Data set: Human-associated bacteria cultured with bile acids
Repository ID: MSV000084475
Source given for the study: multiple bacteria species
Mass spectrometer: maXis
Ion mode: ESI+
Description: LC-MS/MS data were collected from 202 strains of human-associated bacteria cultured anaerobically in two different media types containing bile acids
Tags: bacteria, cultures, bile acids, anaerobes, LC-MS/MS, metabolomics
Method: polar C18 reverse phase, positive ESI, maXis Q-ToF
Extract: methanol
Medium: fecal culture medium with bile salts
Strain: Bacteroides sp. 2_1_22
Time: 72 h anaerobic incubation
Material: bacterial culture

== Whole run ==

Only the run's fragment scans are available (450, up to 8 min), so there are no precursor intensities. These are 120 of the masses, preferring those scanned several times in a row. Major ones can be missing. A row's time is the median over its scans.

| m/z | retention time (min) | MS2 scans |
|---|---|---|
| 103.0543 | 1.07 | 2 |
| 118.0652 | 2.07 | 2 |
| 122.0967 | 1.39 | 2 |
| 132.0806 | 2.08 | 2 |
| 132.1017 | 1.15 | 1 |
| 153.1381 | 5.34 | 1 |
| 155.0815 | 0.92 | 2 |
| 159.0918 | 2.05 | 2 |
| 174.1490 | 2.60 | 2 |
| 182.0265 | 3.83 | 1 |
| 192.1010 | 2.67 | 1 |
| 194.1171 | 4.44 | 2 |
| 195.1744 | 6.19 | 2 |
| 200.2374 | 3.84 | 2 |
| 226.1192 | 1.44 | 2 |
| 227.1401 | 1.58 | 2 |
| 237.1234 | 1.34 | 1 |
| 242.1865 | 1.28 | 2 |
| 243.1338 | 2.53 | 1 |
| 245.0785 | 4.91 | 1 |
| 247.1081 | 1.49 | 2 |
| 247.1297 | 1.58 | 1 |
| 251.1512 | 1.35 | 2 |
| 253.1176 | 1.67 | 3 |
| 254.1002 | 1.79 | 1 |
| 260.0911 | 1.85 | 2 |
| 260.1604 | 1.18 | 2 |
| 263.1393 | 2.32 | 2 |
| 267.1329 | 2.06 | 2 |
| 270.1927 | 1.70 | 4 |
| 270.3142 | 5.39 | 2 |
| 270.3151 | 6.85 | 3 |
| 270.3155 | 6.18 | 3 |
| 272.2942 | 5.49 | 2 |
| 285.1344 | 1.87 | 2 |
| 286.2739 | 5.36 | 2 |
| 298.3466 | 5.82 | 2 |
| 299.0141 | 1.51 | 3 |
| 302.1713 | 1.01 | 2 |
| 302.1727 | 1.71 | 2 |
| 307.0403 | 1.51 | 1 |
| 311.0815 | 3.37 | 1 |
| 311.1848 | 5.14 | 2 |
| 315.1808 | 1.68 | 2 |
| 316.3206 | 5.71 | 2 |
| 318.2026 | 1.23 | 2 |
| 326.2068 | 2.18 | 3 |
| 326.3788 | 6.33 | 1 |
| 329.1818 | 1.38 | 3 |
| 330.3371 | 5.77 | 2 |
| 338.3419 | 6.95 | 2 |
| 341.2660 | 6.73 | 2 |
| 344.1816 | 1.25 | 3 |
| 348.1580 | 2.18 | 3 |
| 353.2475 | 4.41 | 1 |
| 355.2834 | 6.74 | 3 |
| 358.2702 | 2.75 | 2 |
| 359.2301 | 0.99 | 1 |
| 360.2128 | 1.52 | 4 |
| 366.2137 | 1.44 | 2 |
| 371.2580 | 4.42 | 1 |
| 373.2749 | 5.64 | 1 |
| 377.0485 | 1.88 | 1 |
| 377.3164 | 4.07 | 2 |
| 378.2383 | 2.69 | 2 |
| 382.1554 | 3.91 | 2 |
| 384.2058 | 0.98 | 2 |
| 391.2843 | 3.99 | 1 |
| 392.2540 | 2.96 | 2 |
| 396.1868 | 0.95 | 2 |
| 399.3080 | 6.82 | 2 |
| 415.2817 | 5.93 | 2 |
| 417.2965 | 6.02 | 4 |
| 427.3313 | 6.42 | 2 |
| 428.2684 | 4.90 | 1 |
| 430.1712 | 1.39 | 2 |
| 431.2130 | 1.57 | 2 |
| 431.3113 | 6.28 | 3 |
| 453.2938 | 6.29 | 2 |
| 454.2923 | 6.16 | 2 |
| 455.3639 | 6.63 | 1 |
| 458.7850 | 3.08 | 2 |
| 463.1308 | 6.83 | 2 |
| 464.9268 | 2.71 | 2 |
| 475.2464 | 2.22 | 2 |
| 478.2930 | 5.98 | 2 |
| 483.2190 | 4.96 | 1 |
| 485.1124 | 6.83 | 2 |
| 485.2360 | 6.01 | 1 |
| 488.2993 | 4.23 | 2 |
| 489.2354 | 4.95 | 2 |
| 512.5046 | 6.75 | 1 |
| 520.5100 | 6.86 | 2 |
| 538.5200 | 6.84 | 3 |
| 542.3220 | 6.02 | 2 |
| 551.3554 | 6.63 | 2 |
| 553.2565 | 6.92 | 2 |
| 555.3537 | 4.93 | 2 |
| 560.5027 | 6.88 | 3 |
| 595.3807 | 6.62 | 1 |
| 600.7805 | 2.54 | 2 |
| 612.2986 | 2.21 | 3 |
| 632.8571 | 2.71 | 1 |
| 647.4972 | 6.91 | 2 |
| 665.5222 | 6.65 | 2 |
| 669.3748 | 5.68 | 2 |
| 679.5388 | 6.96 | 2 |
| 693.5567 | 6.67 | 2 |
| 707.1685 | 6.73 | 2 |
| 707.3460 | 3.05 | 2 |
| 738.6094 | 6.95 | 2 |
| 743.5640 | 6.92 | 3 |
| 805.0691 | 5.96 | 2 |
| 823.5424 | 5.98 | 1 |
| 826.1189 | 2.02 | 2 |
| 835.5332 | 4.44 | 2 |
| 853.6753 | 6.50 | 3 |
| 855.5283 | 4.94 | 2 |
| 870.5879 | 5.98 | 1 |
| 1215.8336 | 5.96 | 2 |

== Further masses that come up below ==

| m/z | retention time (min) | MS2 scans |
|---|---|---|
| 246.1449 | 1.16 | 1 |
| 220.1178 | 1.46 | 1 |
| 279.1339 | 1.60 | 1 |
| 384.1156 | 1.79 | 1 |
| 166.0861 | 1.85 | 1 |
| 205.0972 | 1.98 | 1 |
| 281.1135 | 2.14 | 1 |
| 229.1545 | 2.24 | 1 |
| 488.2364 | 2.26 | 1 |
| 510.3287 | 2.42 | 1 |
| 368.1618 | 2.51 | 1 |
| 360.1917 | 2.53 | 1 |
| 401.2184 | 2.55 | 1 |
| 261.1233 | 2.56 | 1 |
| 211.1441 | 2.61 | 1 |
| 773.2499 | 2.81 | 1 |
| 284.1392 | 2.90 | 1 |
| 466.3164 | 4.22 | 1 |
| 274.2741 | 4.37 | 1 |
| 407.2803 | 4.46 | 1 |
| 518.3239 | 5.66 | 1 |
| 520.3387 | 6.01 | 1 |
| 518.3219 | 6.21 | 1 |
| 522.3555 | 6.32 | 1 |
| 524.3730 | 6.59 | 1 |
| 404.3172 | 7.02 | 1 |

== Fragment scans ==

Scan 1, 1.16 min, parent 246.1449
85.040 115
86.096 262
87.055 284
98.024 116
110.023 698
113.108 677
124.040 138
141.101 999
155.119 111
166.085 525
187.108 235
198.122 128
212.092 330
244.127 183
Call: Tentatively Asn-Leu, CC(C)CC(NC(=O)C(N)CC(N)=O)C(=O)O or a related isomer (C10H19N3O4, [M+H]+). Class: Carboxylic acids and derivatives. A better scan would help confirm this.
Peaks:
  85.040 C3H5N2O+
  86.096 C5H12N+
  87.055 C3H7N2O+
  98.024 C4H4NO2+
  113.108 C6H13N2+
  141.101 C7H13N2O+
  187.108 C8H15N2O3+ loss of C2H5NO

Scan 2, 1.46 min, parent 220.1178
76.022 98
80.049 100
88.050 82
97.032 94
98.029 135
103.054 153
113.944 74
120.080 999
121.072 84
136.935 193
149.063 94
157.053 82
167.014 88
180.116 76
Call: Tentatively pantothenic acid, CC(C)(CO)C(O)C(=O)NCCC(=O)O or a related isomer (C9H17NO5, [M+H]+). A better scan would help confirm this.
Peaks:
  80.049 C5H6N+
  103.054 C8H7+
  120.080 C8H10N+
Structure candidates for C9H17NO5 [M+H]+, most likely first:
  pantothenic acid, CC(C)(CO)C(O)C(=O)NCCC(=O)O 0.35
  not listed 0.65

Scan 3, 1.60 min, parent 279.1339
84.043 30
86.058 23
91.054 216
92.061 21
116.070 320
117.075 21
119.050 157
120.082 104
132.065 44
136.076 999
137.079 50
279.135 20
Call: C14H18N2O4, [M+H]+: tyrosyl-proline or an isomer (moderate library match). c1(CC(N)C(=O)N2CCCC2C(=O)O)ccc(O)cc1.
Peaks:
  91.054 C7H7+
  116.070 C5H10NO2+
  119.050 C8H7O+
  120.082 C8H10N+
  132.065 C5H10NO3+
  136.076 C8H10NO+
  279.135 precursor

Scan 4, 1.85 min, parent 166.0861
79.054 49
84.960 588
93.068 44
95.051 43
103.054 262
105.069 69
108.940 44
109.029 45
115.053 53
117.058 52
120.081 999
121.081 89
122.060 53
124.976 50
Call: Tentatively Phenylalanine, NC(Cc1ccccc1)C(=O)O (C9H11NO2, [M+H]+).
Peaks:
  79.054 C6H7+ loss of C3H5NO2
  103.054 C8H7+ loss of CH5NO2
  105.069 C8H9+ loss of CH3NO2
  109.029 C6H5O2+ loss of C3H7N
  120.081 C8H10N+ loss of CH2O2
  122.060 C7H8NO+ loss of C2H4O
Structure candidates for C9H11NO2 [M+H]+, most likely first:
  Phenylalanine, NC(Cc1ccccc1)C(=O)O 0.59
  not listed 0.41

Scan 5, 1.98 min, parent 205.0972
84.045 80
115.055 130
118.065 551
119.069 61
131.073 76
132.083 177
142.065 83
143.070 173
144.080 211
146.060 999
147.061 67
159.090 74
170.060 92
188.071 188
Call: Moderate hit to Tryptophan, NC(Cc1c[nH]c2ccccc12)C(=O)O; C11H12N2O2 as [M+H]+. The formula is firmer than the structure. (Indoles and derivatives).
Peaks:
  115.055 C9H7+ loss of C2H6N2O2
  118.065 C8H8N+ loss of C3H5NO2
  142.065 C10H8N+ loss of CH5NO2
  144.080 C10H10N+ loss of CH3NO2
  146.060 C9H8NO+ loss of C2H5NO
  170.060 C11H8NO+ loss of H2O + NH3
  188.071 C11H10NO2+ loss of NH3

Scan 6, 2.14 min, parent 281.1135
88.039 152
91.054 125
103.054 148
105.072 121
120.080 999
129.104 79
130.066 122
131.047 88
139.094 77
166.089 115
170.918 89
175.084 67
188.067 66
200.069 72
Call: Tentatively Asp-Phe, NC(CC(=O)O)C(=O)NC(Cc1ccccc1)C(=O)O or a related isomer (C13H16N2O5, [M+H]+). Class: Carboxylic acids and derivatives.
Peaks:
  88.039 C3H6NO2+
  91.054 C7H7+
  103.054 C8H7+
  120.080 C8H10N+

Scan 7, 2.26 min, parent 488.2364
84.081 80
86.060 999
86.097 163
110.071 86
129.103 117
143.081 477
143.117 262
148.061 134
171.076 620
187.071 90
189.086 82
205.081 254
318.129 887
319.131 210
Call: Tentatively CC(C)CC(NC(=O)CN)C(=O)N1CC(O)CC1C(=O)NCC(=O)NC(CCC(=O)O)C(=O)O or a related isomer (C20H33N5O9, [M+H]+).
Peaks:
  84.081 C5H10N+
  86.060 C4H8NO+
  86.097 C5H12N+
  110.071 C5H8N3+
  129.103 C6H13N2O+
  143.081 C6H11N2O2+
  143.117 C7H15N2O+
  148.061 C5H10NO4+
  171.076 C7H11N2O3+
  187.071 C7H11N2O4+
  205.081 C7H13N2O5+
  318.129 C12H20N3O7+
Structure candidates for C20H33N5O9 [M+H]+, most likely first:
  CC(C)CC(NC(=O)CN)C(=O)N1CC(O)CC1C(=O)NCC(=O)NC(CCC(=O)O)C(=O)O 0.41
  CCC(C)C(NC(=O)CN)C(=O)N1CC(O)CC1C(=O)NCC(=O)NC(CCC(=O)O)C(=O)O (in silico) 0.04
  not listed 0.55

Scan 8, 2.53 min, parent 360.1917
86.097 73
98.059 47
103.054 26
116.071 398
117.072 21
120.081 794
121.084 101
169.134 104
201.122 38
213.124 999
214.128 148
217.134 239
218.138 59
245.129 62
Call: Likely Phe-Pro-Pro, NC(Cc1ccccc1)C(=O)N1CCCC1C(=O)N1CCCC1C(=O)O or a close isomer (C19H25N3O4, [M+H]+). Class: Polypeptides.
Peaks:
  86.097 C5H12N+
  116.071 C5H10NO2+
  120.081 C8H10N+
  169.134 C9H17N2O+
  213.124 C10H17N2O3+
  217.134 C13H17N2O+
  245.129 C14H17N2O2+

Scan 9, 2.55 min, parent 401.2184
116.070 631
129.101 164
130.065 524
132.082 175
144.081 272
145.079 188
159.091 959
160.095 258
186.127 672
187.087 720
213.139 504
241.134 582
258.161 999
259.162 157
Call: Likely CC(C)C(NC(=O)C(N)Cc1c[nH]c2ccccc12)C(=O)N1CCCC1C(=O)O or a close isomer (C21H28N4O4, [M+H]+).
Peaks:
  116.070 C5H10NO2+
  129.101 C6H13N2O+
  130.065 C9H8N+
  132.082 C9H10N+
  144.081 C10H10N+
  159.091 C10H11N2+
  187.087 C11H11N2O+
  213.139 C14H17N2+
  241.134 C15H17N2O+

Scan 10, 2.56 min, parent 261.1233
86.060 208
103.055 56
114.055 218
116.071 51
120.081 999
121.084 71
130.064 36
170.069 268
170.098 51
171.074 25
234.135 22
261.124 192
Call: C14H16N2O3, [M+H]+: cyclo(Phe-4-Hyp) or an isomer (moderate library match). c1ccccc1CC1NC(=O)C2CC(O)CN2C1=O Alternative with the same formula: cyclo(-L-Phe-D-6-Hyp) (O=C1C(Cc2ccccc2)NC(=O)C2(O)CCCN12). (Organic acids and derivatives > Carboxylic acids and derivatives).
Peaks:
  103.055 C8H7+
  114.055 C5H8NO2+
  120.081 C8H10N+
  170.069 C7H10N2O3+•
  261.124 precursor

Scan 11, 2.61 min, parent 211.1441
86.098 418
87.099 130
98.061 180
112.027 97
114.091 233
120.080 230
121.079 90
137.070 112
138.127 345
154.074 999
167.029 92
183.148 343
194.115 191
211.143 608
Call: Tentatively Cyclo(proline-leucine), CC(C)CC1NC(=O)C2CCCN2C1=O or a related isomer (C11H18N2O2, [M+H]+). Class: Carboxylic acids and derivatives.
Peaks:
  98.061 C5H8NO+
  114.091 C6H12NO+ loss of C5H7NO
  120.080 C8H10N+ loss of C3H9NO2
  137.070 C7H9N2O+ loss of C4H10O
  138.127 C9H16N+ loss of C2H3NO2
  154.074 C7H10N2O2+•
  183.148 C10H19N2O+ loss of CO
  211.143 precursor

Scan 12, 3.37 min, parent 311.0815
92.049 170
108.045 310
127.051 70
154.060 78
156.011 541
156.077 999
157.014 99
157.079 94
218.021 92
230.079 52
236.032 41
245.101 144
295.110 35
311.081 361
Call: [M+H]+ of C12H14N4O4S, probably Sulfadimethoxine, COc1cc(NS(=O)(=O)c2ccc(N)cc2)nc(OC)n1.
Peaks:
  92.049 C6H6N+ (*c1ccc(N)cc1)
  108.045 C6H6NO+
  127.051 C5H7N2O2+
  154.060 C6H8N3O2+ (*Nc1cc(OC)nc(OC)n1)
  156.011 C6H6NO2S+ (*S(=O)(=O)c1ccc(N)cc1)
  156.077 C6H10N3O2+ (*Nc1cc(OC)nc(OC)n1)
  311.081 precursor
Structure candidates for C12H14N4O4S [M+H]+, most likely first:
  Sulfadimethoxine, COc1cc(NS(=O)(=O)c2ccc(N)cc2)nc(OC)n1 0.77
  sulphamoprine, COc1cc(OC)nc(NS(=O)(=O)c2ccc(N)cc2)n1 0.09
  Sulfadoxine, COc1ncnc(NS(=O)(=O)c2ccc(N)cc2)c1OC 0.05
  not listed 0.09

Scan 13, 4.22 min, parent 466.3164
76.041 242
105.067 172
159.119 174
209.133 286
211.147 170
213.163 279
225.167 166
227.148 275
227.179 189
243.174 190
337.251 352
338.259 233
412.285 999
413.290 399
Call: [M+H]+ of C26H43NO6. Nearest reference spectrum glycocholic acid, CC(CCC(O)=NCC(=O)O)C1CCC2C3C(O)CC4CC(O)CCC4(C)C3CC(O)C12C; the fit is partial, so an isomer is as likely.
Peaks:
  209.133 C16H17+
  211.147 C16H19+
  213.163 C16H21+
  227.179 C17H23+
  337.251 C24H33O+
  338.259 C24H34O+•
  412.285 C26H38NO3+ loss of 3 H2O

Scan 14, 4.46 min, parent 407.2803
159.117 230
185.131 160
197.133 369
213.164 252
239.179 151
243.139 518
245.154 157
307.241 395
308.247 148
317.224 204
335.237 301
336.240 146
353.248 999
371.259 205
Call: [M+H]+ of C24H38O5. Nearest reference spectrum 3-alpha-7-beta-12-keto, CC(CCC(=O)O)C1CCC2C3C(O)CC4CC(O)CCC4(C)C3CC(=O)C12C; the fit is partial, so an isomer is as likely.
Peaks:
  159.117 C12H15+
  197.133 C15H17+
  213.164 C16H21+
  245.154 C16H21O2+
  307.241 C23H31+
  335.237 C24H31O+
  353.248 C24H33O2+ loss of 3 H2O
  371.259 C24H35O3+ loss of 2 H2O

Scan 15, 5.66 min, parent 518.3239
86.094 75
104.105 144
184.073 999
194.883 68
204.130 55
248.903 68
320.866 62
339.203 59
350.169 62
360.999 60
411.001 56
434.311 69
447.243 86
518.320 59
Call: A weak lead: LPC 18:3, C26H48NO7P, [M+H]+.
Peaks:
  184.073 C5H15NO4P+
  518.320 precursor

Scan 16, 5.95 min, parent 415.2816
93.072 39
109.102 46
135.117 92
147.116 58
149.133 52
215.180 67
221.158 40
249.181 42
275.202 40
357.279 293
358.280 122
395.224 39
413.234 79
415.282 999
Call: ChenoDeoxyCholic acid, CC(CCC(=O)O)C1CCC2C3C(O)CC4CC(O)CCC4(C)C3CCC12C or a close isomer (C24H40O4, [M+Na]+). Class: Steroids and steroid derivatives.
Peaks:
  109.102 C8H13+
  135.117 C10H15+
  147.116 C11H15+
  149.133 C11H17+
  215.180 C16H23+
  249.181 C14H26NaO2+
  275.202 C18H27O2+
  357.279 C24H37O2+
  415.282 precursor

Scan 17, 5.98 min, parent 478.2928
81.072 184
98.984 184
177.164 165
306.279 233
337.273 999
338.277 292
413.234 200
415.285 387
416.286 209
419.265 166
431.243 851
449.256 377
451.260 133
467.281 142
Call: Fragments are those of a lysophosphatidylethanolamine. Mass fits LPE 18:2, C23H44NO7P, as [M+H]+. Double-bond position and branching are not determined.
Peaks:
  98.984 H4O4P+
  177.164 C13H21+
  306.279 C20H36NO+
  337.273 C21H37O3+
  413.234 C21H36NO5P+•
  431.243 C21H38NO6P+•

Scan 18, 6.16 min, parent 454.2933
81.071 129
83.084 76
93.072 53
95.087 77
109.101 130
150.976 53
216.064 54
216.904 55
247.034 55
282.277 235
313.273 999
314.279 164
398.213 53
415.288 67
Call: lysophosphatidylethanolamine; LPE 16:0; C21H44NO7P; [M+H]+.
Peaks:
  109.101 C8H13+
  313.273 C19H37O3+

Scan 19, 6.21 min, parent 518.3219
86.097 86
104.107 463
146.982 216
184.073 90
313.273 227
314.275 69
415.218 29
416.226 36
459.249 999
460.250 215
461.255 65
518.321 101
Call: Tentative: LPC 16:0 (C24H50NO7P, [M+Na]+).
Peaks:
  86.097 C5H12N+
  104.107 C5H14NO+
  146.982 C2H5NaO4P+
  313.273 C19H37O3+
  459.249 C21H41NaO7P+ loss of C3H9N
  518.321 precursor

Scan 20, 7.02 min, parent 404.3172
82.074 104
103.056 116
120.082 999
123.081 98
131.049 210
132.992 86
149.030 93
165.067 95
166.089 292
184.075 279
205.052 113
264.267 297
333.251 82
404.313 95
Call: Tentatively Phe-C16:0, CCCCCCCCCCCCCCCC(=O)NC(Cc1ccccc1)C(=O)O or a related isomer (C25H41NO3, [M+H]+). Class: Carboxylic acids and derivatives.
Peaks:
  120.082 C8H10N+
  123.081 C8H11O+
  131.049 C9H7O+
  184.075 C12H10NO+
  264.267 C18H34N+
  404.313 precursor

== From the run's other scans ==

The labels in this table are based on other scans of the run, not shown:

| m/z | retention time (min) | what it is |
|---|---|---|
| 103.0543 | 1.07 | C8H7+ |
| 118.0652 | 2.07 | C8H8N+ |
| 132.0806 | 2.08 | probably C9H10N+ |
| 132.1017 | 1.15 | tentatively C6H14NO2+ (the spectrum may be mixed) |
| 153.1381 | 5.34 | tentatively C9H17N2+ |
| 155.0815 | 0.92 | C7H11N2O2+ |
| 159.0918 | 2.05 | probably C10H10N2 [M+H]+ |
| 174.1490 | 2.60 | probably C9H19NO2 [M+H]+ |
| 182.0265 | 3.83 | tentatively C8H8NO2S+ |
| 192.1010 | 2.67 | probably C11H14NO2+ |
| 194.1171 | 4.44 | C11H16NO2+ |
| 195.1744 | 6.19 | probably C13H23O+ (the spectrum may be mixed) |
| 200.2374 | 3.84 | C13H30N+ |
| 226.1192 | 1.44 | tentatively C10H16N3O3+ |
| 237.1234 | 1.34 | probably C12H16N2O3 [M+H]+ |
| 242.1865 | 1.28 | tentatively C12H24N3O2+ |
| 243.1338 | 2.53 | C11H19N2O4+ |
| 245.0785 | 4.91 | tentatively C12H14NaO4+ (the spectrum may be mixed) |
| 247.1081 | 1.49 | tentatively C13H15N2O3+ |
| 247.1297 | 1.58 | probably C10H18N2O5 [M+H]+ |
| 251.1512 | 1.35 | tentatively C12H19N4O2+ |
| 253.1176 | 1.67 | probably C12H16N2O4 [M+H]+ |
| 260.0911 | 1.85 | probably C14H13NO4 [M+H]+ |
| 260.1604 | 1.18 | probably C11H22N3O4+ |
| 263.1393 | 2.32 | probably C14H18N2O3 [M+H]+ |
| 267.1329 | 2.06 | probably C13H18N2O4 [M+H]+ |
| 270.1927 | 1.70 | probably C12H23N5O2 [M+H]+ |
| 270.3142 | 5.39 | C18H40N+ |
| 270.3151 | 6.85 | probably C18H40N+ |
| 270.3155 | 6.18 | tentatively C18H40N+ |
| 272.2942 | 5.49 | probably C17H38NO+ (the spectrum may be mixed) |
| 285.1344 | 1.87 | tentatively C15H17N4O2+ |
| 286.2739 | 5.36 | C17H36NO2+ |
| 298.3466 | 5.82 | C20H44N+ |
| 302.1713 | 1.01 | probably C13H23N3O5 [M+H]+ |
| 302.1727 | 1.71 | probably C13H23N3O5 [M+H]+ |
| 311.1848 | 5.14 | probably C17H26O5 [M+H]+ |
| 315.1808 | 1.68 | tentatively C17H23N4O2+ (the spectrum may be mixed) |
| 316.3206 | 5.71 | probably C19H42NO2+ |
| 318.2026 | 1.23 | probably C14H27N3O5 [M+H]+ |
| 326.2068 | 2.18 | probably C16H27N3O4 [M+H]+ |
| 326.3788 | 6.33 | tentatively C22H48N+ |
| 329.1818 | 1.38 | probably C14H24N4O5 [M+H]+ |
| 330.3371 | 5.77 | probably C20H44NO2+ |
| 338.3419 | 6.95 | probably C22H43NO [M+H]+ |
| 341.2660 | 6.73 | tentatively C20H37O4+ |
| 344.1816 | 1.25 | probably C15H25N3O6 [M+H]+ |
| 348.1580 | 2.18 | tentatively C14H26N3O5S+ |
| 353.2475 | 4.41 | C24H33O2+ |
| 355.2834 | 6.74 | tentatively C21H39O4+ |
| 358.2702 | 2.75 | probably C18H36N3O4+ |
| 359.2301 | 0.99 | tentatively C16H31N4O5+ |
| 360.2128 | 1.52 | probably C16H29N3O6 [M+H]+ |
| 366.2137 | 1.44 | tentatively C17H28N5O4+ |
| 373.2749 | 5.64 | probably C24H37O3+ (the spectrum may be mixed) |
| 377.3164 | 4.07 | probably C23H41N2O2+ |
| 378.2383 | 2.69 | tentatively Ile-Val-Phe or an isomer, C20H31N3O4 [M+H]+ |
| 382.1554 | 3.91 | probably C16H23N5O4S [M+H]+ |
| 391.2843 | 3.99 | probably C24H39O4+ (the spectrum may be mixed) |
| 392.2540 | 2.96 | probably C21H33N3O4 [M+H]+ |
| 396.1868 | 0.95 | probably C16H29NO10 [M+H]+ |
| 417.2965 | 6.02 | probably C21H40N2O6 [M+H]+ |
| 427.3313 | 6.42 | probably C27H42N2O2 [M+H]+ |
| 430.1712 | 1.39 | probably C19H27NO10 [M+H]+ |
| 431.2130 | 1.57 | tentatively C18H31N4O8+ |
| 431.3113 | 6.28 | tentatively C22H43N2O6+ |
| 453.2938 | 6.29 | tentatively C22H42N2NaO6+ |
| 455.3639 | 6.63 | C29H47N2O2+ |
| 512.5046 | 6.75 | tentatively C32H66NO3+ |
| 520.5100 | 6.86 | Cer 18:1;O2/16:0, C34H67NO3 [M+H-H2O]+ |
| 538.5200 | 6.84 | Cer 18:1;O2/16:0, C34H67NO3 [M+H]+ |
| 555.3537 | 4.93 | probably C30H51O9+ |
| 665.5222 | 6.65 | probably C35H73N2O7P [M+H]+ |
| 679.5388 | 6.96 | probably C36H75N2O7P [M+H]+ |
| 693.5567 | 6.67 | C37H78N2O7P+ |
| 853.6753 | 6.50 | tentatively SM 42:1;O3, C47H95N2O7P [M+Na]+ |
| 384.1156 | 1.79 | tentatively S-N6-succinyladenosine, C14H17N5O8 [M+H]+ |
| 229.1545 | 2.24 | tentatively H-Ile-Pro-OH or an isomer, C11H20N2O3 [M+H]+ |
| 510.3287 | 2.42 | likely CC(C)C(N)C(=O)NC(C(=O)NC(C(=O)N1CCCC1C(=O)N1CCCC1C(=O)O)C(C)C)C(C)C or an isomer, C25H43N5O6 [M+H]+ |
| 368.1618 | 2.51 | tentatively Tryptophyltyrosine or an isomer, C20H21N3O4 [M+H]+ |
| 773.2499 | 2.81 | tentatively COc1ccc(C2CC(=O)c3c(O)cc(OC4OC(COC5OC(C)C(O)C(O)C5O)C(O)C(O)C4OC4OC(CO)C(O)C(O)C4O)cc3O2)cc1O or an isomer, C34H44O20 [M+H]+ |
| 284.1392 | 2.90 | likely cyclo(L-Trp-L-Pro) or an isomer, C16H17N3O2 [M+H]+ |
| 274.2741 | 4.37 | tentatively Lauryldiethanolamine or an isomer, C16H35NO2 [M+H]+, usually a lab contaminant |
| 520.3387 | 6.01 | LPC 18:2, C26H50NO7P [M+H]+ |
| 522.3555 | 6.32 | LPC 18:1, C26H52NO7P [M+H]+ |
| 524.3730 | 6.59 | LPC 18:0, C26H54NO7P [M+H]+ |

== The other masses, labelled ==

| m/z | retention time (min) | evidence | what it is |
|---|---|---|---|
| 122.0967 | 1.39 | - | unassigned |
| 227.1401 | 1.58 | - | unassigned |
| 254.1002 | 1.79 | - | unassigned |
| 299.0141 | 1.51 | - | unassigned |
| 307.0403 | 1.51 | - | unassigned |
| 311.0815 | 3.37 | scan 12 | likely Sulfadimethoxine, C12H14N4O4S [M+H]+, often an added standard |
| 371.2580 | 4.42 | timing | probably [M+H-2H2O]+ of the molecule that gives 407.2803 (tentatively 3-alpha-7-beta-12-keto or an isomer) |
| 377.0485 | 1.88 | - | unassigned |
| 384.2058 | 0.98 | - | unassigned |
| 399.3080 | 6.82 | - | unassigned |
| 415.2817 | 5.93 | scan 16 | ChenoDeoxyCholic acid or an isomer, C24H40O4 [M+Na]+ |
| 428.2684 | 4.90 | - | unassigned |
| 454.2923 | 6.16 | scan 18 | LPE 16:0, C21H44NO7P [M+H]+ |
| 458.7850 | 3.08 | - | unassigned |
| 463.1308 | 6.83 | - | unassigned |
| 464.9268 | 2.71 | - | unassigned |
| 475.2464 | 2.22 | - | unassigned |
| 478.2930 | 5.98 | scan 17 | LPE 18:2, C23H44NO7P [M+H]+ |
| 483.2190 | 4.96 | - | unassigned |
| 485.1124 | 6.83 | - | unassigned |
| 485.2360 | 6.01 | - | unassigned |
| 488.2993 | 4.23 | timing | probably [M+Na]+ of the molecule that gives 466.3164 (tentatively glycocholic acid or an isomer) |
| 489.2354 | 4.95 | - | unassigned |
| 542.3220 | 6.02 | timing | probably [M+Na]+ of the molecule that gives 520.3387 (LPC 18:2) |
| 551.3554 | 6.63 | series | likely an ethoxylated polymer, one of a series with steps of C2H4O |
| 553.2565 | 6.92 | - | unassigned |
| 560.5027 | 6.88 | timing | probably [M+Na]+ of the molecule that gives 538.5200 (Cer 18:1;O2/16:0) |
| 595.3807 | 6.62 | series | likely an ethoxylated polymer, one of a series with steps of C2H4O |
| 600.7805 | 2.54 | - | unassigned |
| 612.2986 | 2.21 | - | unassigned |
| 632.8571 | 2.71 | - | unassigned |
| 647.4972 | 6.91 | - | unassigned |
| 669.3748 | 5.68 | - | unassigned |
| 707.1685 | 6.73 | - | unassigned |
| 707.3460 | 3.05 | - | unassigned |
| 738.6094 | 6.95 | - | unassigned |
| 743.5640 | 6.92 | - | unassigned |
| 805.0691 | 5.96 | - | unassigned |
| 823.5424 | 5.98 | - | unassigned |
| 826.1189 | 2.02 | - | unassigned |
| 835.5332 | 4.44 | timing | probably [2M+Na]+ of the molecule that gives 407.2803 (tentatively 3-alpha-7-beta-12-keto or an isomer) |
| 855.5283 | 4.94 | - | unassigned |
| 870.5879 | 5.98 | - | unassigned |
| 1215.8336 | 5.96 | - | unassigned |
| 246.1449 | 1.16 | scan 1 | tentatively Asn-Leu or an isomer, C10H19N3O4 [M+H]+ |
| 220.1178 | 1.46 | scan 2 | tentatively pantothenic acid or an isomer, C9H17NO5 [M+H]+ |
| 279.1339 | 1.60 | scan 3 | tentatively tyrosyl-proline or an isomer, C14H18N2O4 [M+H]+ |
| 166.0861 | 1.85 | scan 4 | tentatively Phenylalanine, C9H11NO2 [M+H]+ |
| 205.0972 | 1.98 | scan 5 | tentatively Tryptophan or an isomer, C11H12N2O2 [M+H]+ |
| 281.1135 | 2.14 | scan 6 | tentatively Asp-Phe or an isomer, C13H16N2O5 [M+H]+ |
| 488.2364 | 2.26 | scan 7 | tentatively CC(C)CC(NC(=O)CN)C(=O)N1CC(O)CC1C(=O)NCC(=O)NC(CCC(=O)O)C(=O)O or an isomer, C20H33N5O9 [M+H]+ |
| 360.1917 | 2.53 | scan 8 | likely Phe-Pro-Pro or an isomer, C19H25N3O4 [M+H]+ |
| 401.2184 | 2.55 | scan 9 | likely CC(C)C(NC(=O)C(N)Cc1c[nH]c2ccccc12)C(=O)N1CCCC1C(=O)O or an isomer, C21H28N4O4 [M+H]+ |
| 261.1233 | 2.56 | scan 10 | tentatively cyclo(Phe-4-Hyp) or an isomer, C14H16N2O3 [M+H]+ |
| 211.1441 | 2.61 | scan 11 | tentatively Cyclo(proline-leucine) or an isomer, C11H18N2O2 [M+H]+ |
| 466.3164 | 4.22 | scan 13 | tentatively glycocholic acid or an isomer, C26H43NO6 [M+H]+ |
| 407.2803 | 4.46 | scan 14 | tentatively 3-alpha-7-beta-12-keto or an isomer, C24H38O5 [M+H]+ |
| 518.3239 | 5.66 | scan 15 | tentatively LPC 18:3, C26H48NO7P [M+H]+ |
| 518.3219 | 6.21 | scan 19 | tentatively LPC 16:0 or an isomer, C24H50NO7P [M+Na]+ |
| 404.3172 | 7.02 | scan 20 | tentatively Phe-C16:0 or an isomer, C25H41NO3 [M+H]+ |

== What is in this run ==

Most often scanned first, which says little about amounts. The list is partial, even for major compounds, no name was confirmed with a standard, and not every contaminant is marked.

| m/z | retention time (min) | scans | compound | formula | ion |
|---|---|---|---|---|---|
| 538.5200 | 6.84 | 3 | Cer 18:1;O2/16:0 | C34H67NO3 | [M+H]+ |
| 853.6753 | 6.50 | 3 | tentatively SM 42:1;O3 | C47H95N2O7P | [M+Na]+ |
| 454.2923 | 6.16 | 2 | LPE 16:0 | C21H44NO7P | [M+H]+ |
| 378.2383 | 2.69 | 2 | tentatively Ile-Val-Phe or an isomer | C20H31N3O4 | [M+H]+ |
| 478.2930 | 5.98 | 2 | LPE 18:2 | C23H44NO7P | [M+H]+ |
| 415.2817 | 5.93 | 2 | ChenoDeoxyCholic acid or an isomer | C24H40O4 | [M+Na]+ |
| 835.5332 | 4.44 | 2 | tentatively 3-alpha-7-beta-12-keto or an isomer | C24H38O5 | probably [2M+Na]+ |
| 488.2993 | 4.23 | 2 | tentatively glycocholic acid or an isomer | C26H43NO6 | probably [M+Na]+ |
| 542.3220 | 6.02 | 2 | LPC 18:2 | C26H50NO7P | probably [M+Na]+ |
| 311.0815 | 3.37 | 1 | likely Sulfadimethoxine, often an added standard | C12H14N4O4S | [M+H]+ |
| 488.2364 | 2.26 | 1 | tentatively CC(C)CC(NC(=O)CN)C(=O)N1CC(O)CC1C(=O)NCC(=O)NC(CCC(=O)O)C(=O)O or an isomer | C20H33N5O9 | [M+H]+ |
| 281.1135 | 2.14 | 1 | tentatively Asp-Phe or an isomer | C13H16N2O5 | [M+H]+ |
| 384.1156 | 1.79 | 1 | tentatively S-N6-succinyladenosine | C14H17N5O8 | [M+H]+ |
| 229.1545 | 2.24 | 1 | tentatively H-Ile-Pro-OH or an isomer | C11H20N2O3 | [M+H]+ |
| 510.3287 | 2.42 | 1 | likely CC(C)C(N)C(=O)NC(C(=O)NC(C(=O)N1CCCC1C(=O)N1CCCC1C(=O)O)C(C)C)C(C)C or an isomer | C25H43N5O6 | [M+H]+ |
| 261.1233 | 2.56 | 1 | tentatively cyclo(Phe-4-Hyp) or an isomer | C14H16N2O3 | [M+H]+ |
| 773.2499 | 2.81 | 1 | tentatively COc1ccc(C2CC(=O)c3c(O)cc(OC4OC(COC5OC(C)C(O)C(O)C5O)C(O)C(O)C4OC4OC(CO)C(O)C(O)C4O)cc3O2)cc1O or an isomer | C34H44O20 | [M+H]+ |
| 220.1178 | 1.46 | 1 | tentatively pantothenic acid or an isomer | C9H17NO5 | [M+H]+ |
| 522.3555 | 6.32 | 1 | LPC 18:1 | C26H52NO7P | [M+H]+ |
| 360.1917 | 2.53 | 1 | likely Phe-Pro-Pro or an isomer | C19H25N3O4 | [M+H]+ |
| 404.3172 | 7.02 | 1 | tentatively Phe-C16:0 or an isomer | C25H41NO3 | [M+H]+ |
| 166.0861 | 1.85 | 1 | tentatively Phenylalanine | C9H11NO2 | [M+H]+ |
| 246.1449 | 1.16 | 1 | tentatively Asn-Leu or an isomer | C10H19N3O4 | [M+H]+ |
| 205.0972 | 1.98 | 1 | tentatively Tryptophan or an isomer | C11H12N2O2 | [M+H]+ |
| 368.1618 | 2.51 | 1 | tentatively Tryptophyltyrosine or an isomer | C20H21N3O4 | [M+H]+ |
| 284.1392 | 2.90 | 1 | likely cyclo(L-Trp-L-Pro) or an isomer | C16H17N3O2 | [M+H]+ |
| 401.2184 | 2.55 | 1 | likely CC(C)C(NC(=O)C(N)Cc1c[nH]c2ccccc12)C(=O)N1CCCC1C(=O)O or an isomer | C21H28N4O4 | [M+H]+ |
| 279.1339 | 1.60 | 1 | tentatively tyrosyl-proline or an isomer | C14H18N2O4 | [M+H]+ |
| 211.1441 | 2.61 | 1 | tentatively Cyclo(proline-leucine) or an isomer | C11H18N2O2 | [M+H]+ |
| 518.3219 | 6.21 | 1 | tentatively LPC 16:0 or an isomer | C24H50NO7P | [M+Na]+ |
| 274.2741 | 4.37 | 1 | tentatively Lauryldiethanolamine or an isomer, usually a lab contaminant | C16H35NO2 | [M+H]+ |
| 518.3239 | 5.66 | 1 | tentatively LPC 18:3 | C26H48NO7P | [M+H]+ |
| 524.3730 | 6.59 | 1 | LPC 18:0 | C26H54NO7P | [M+H]+ |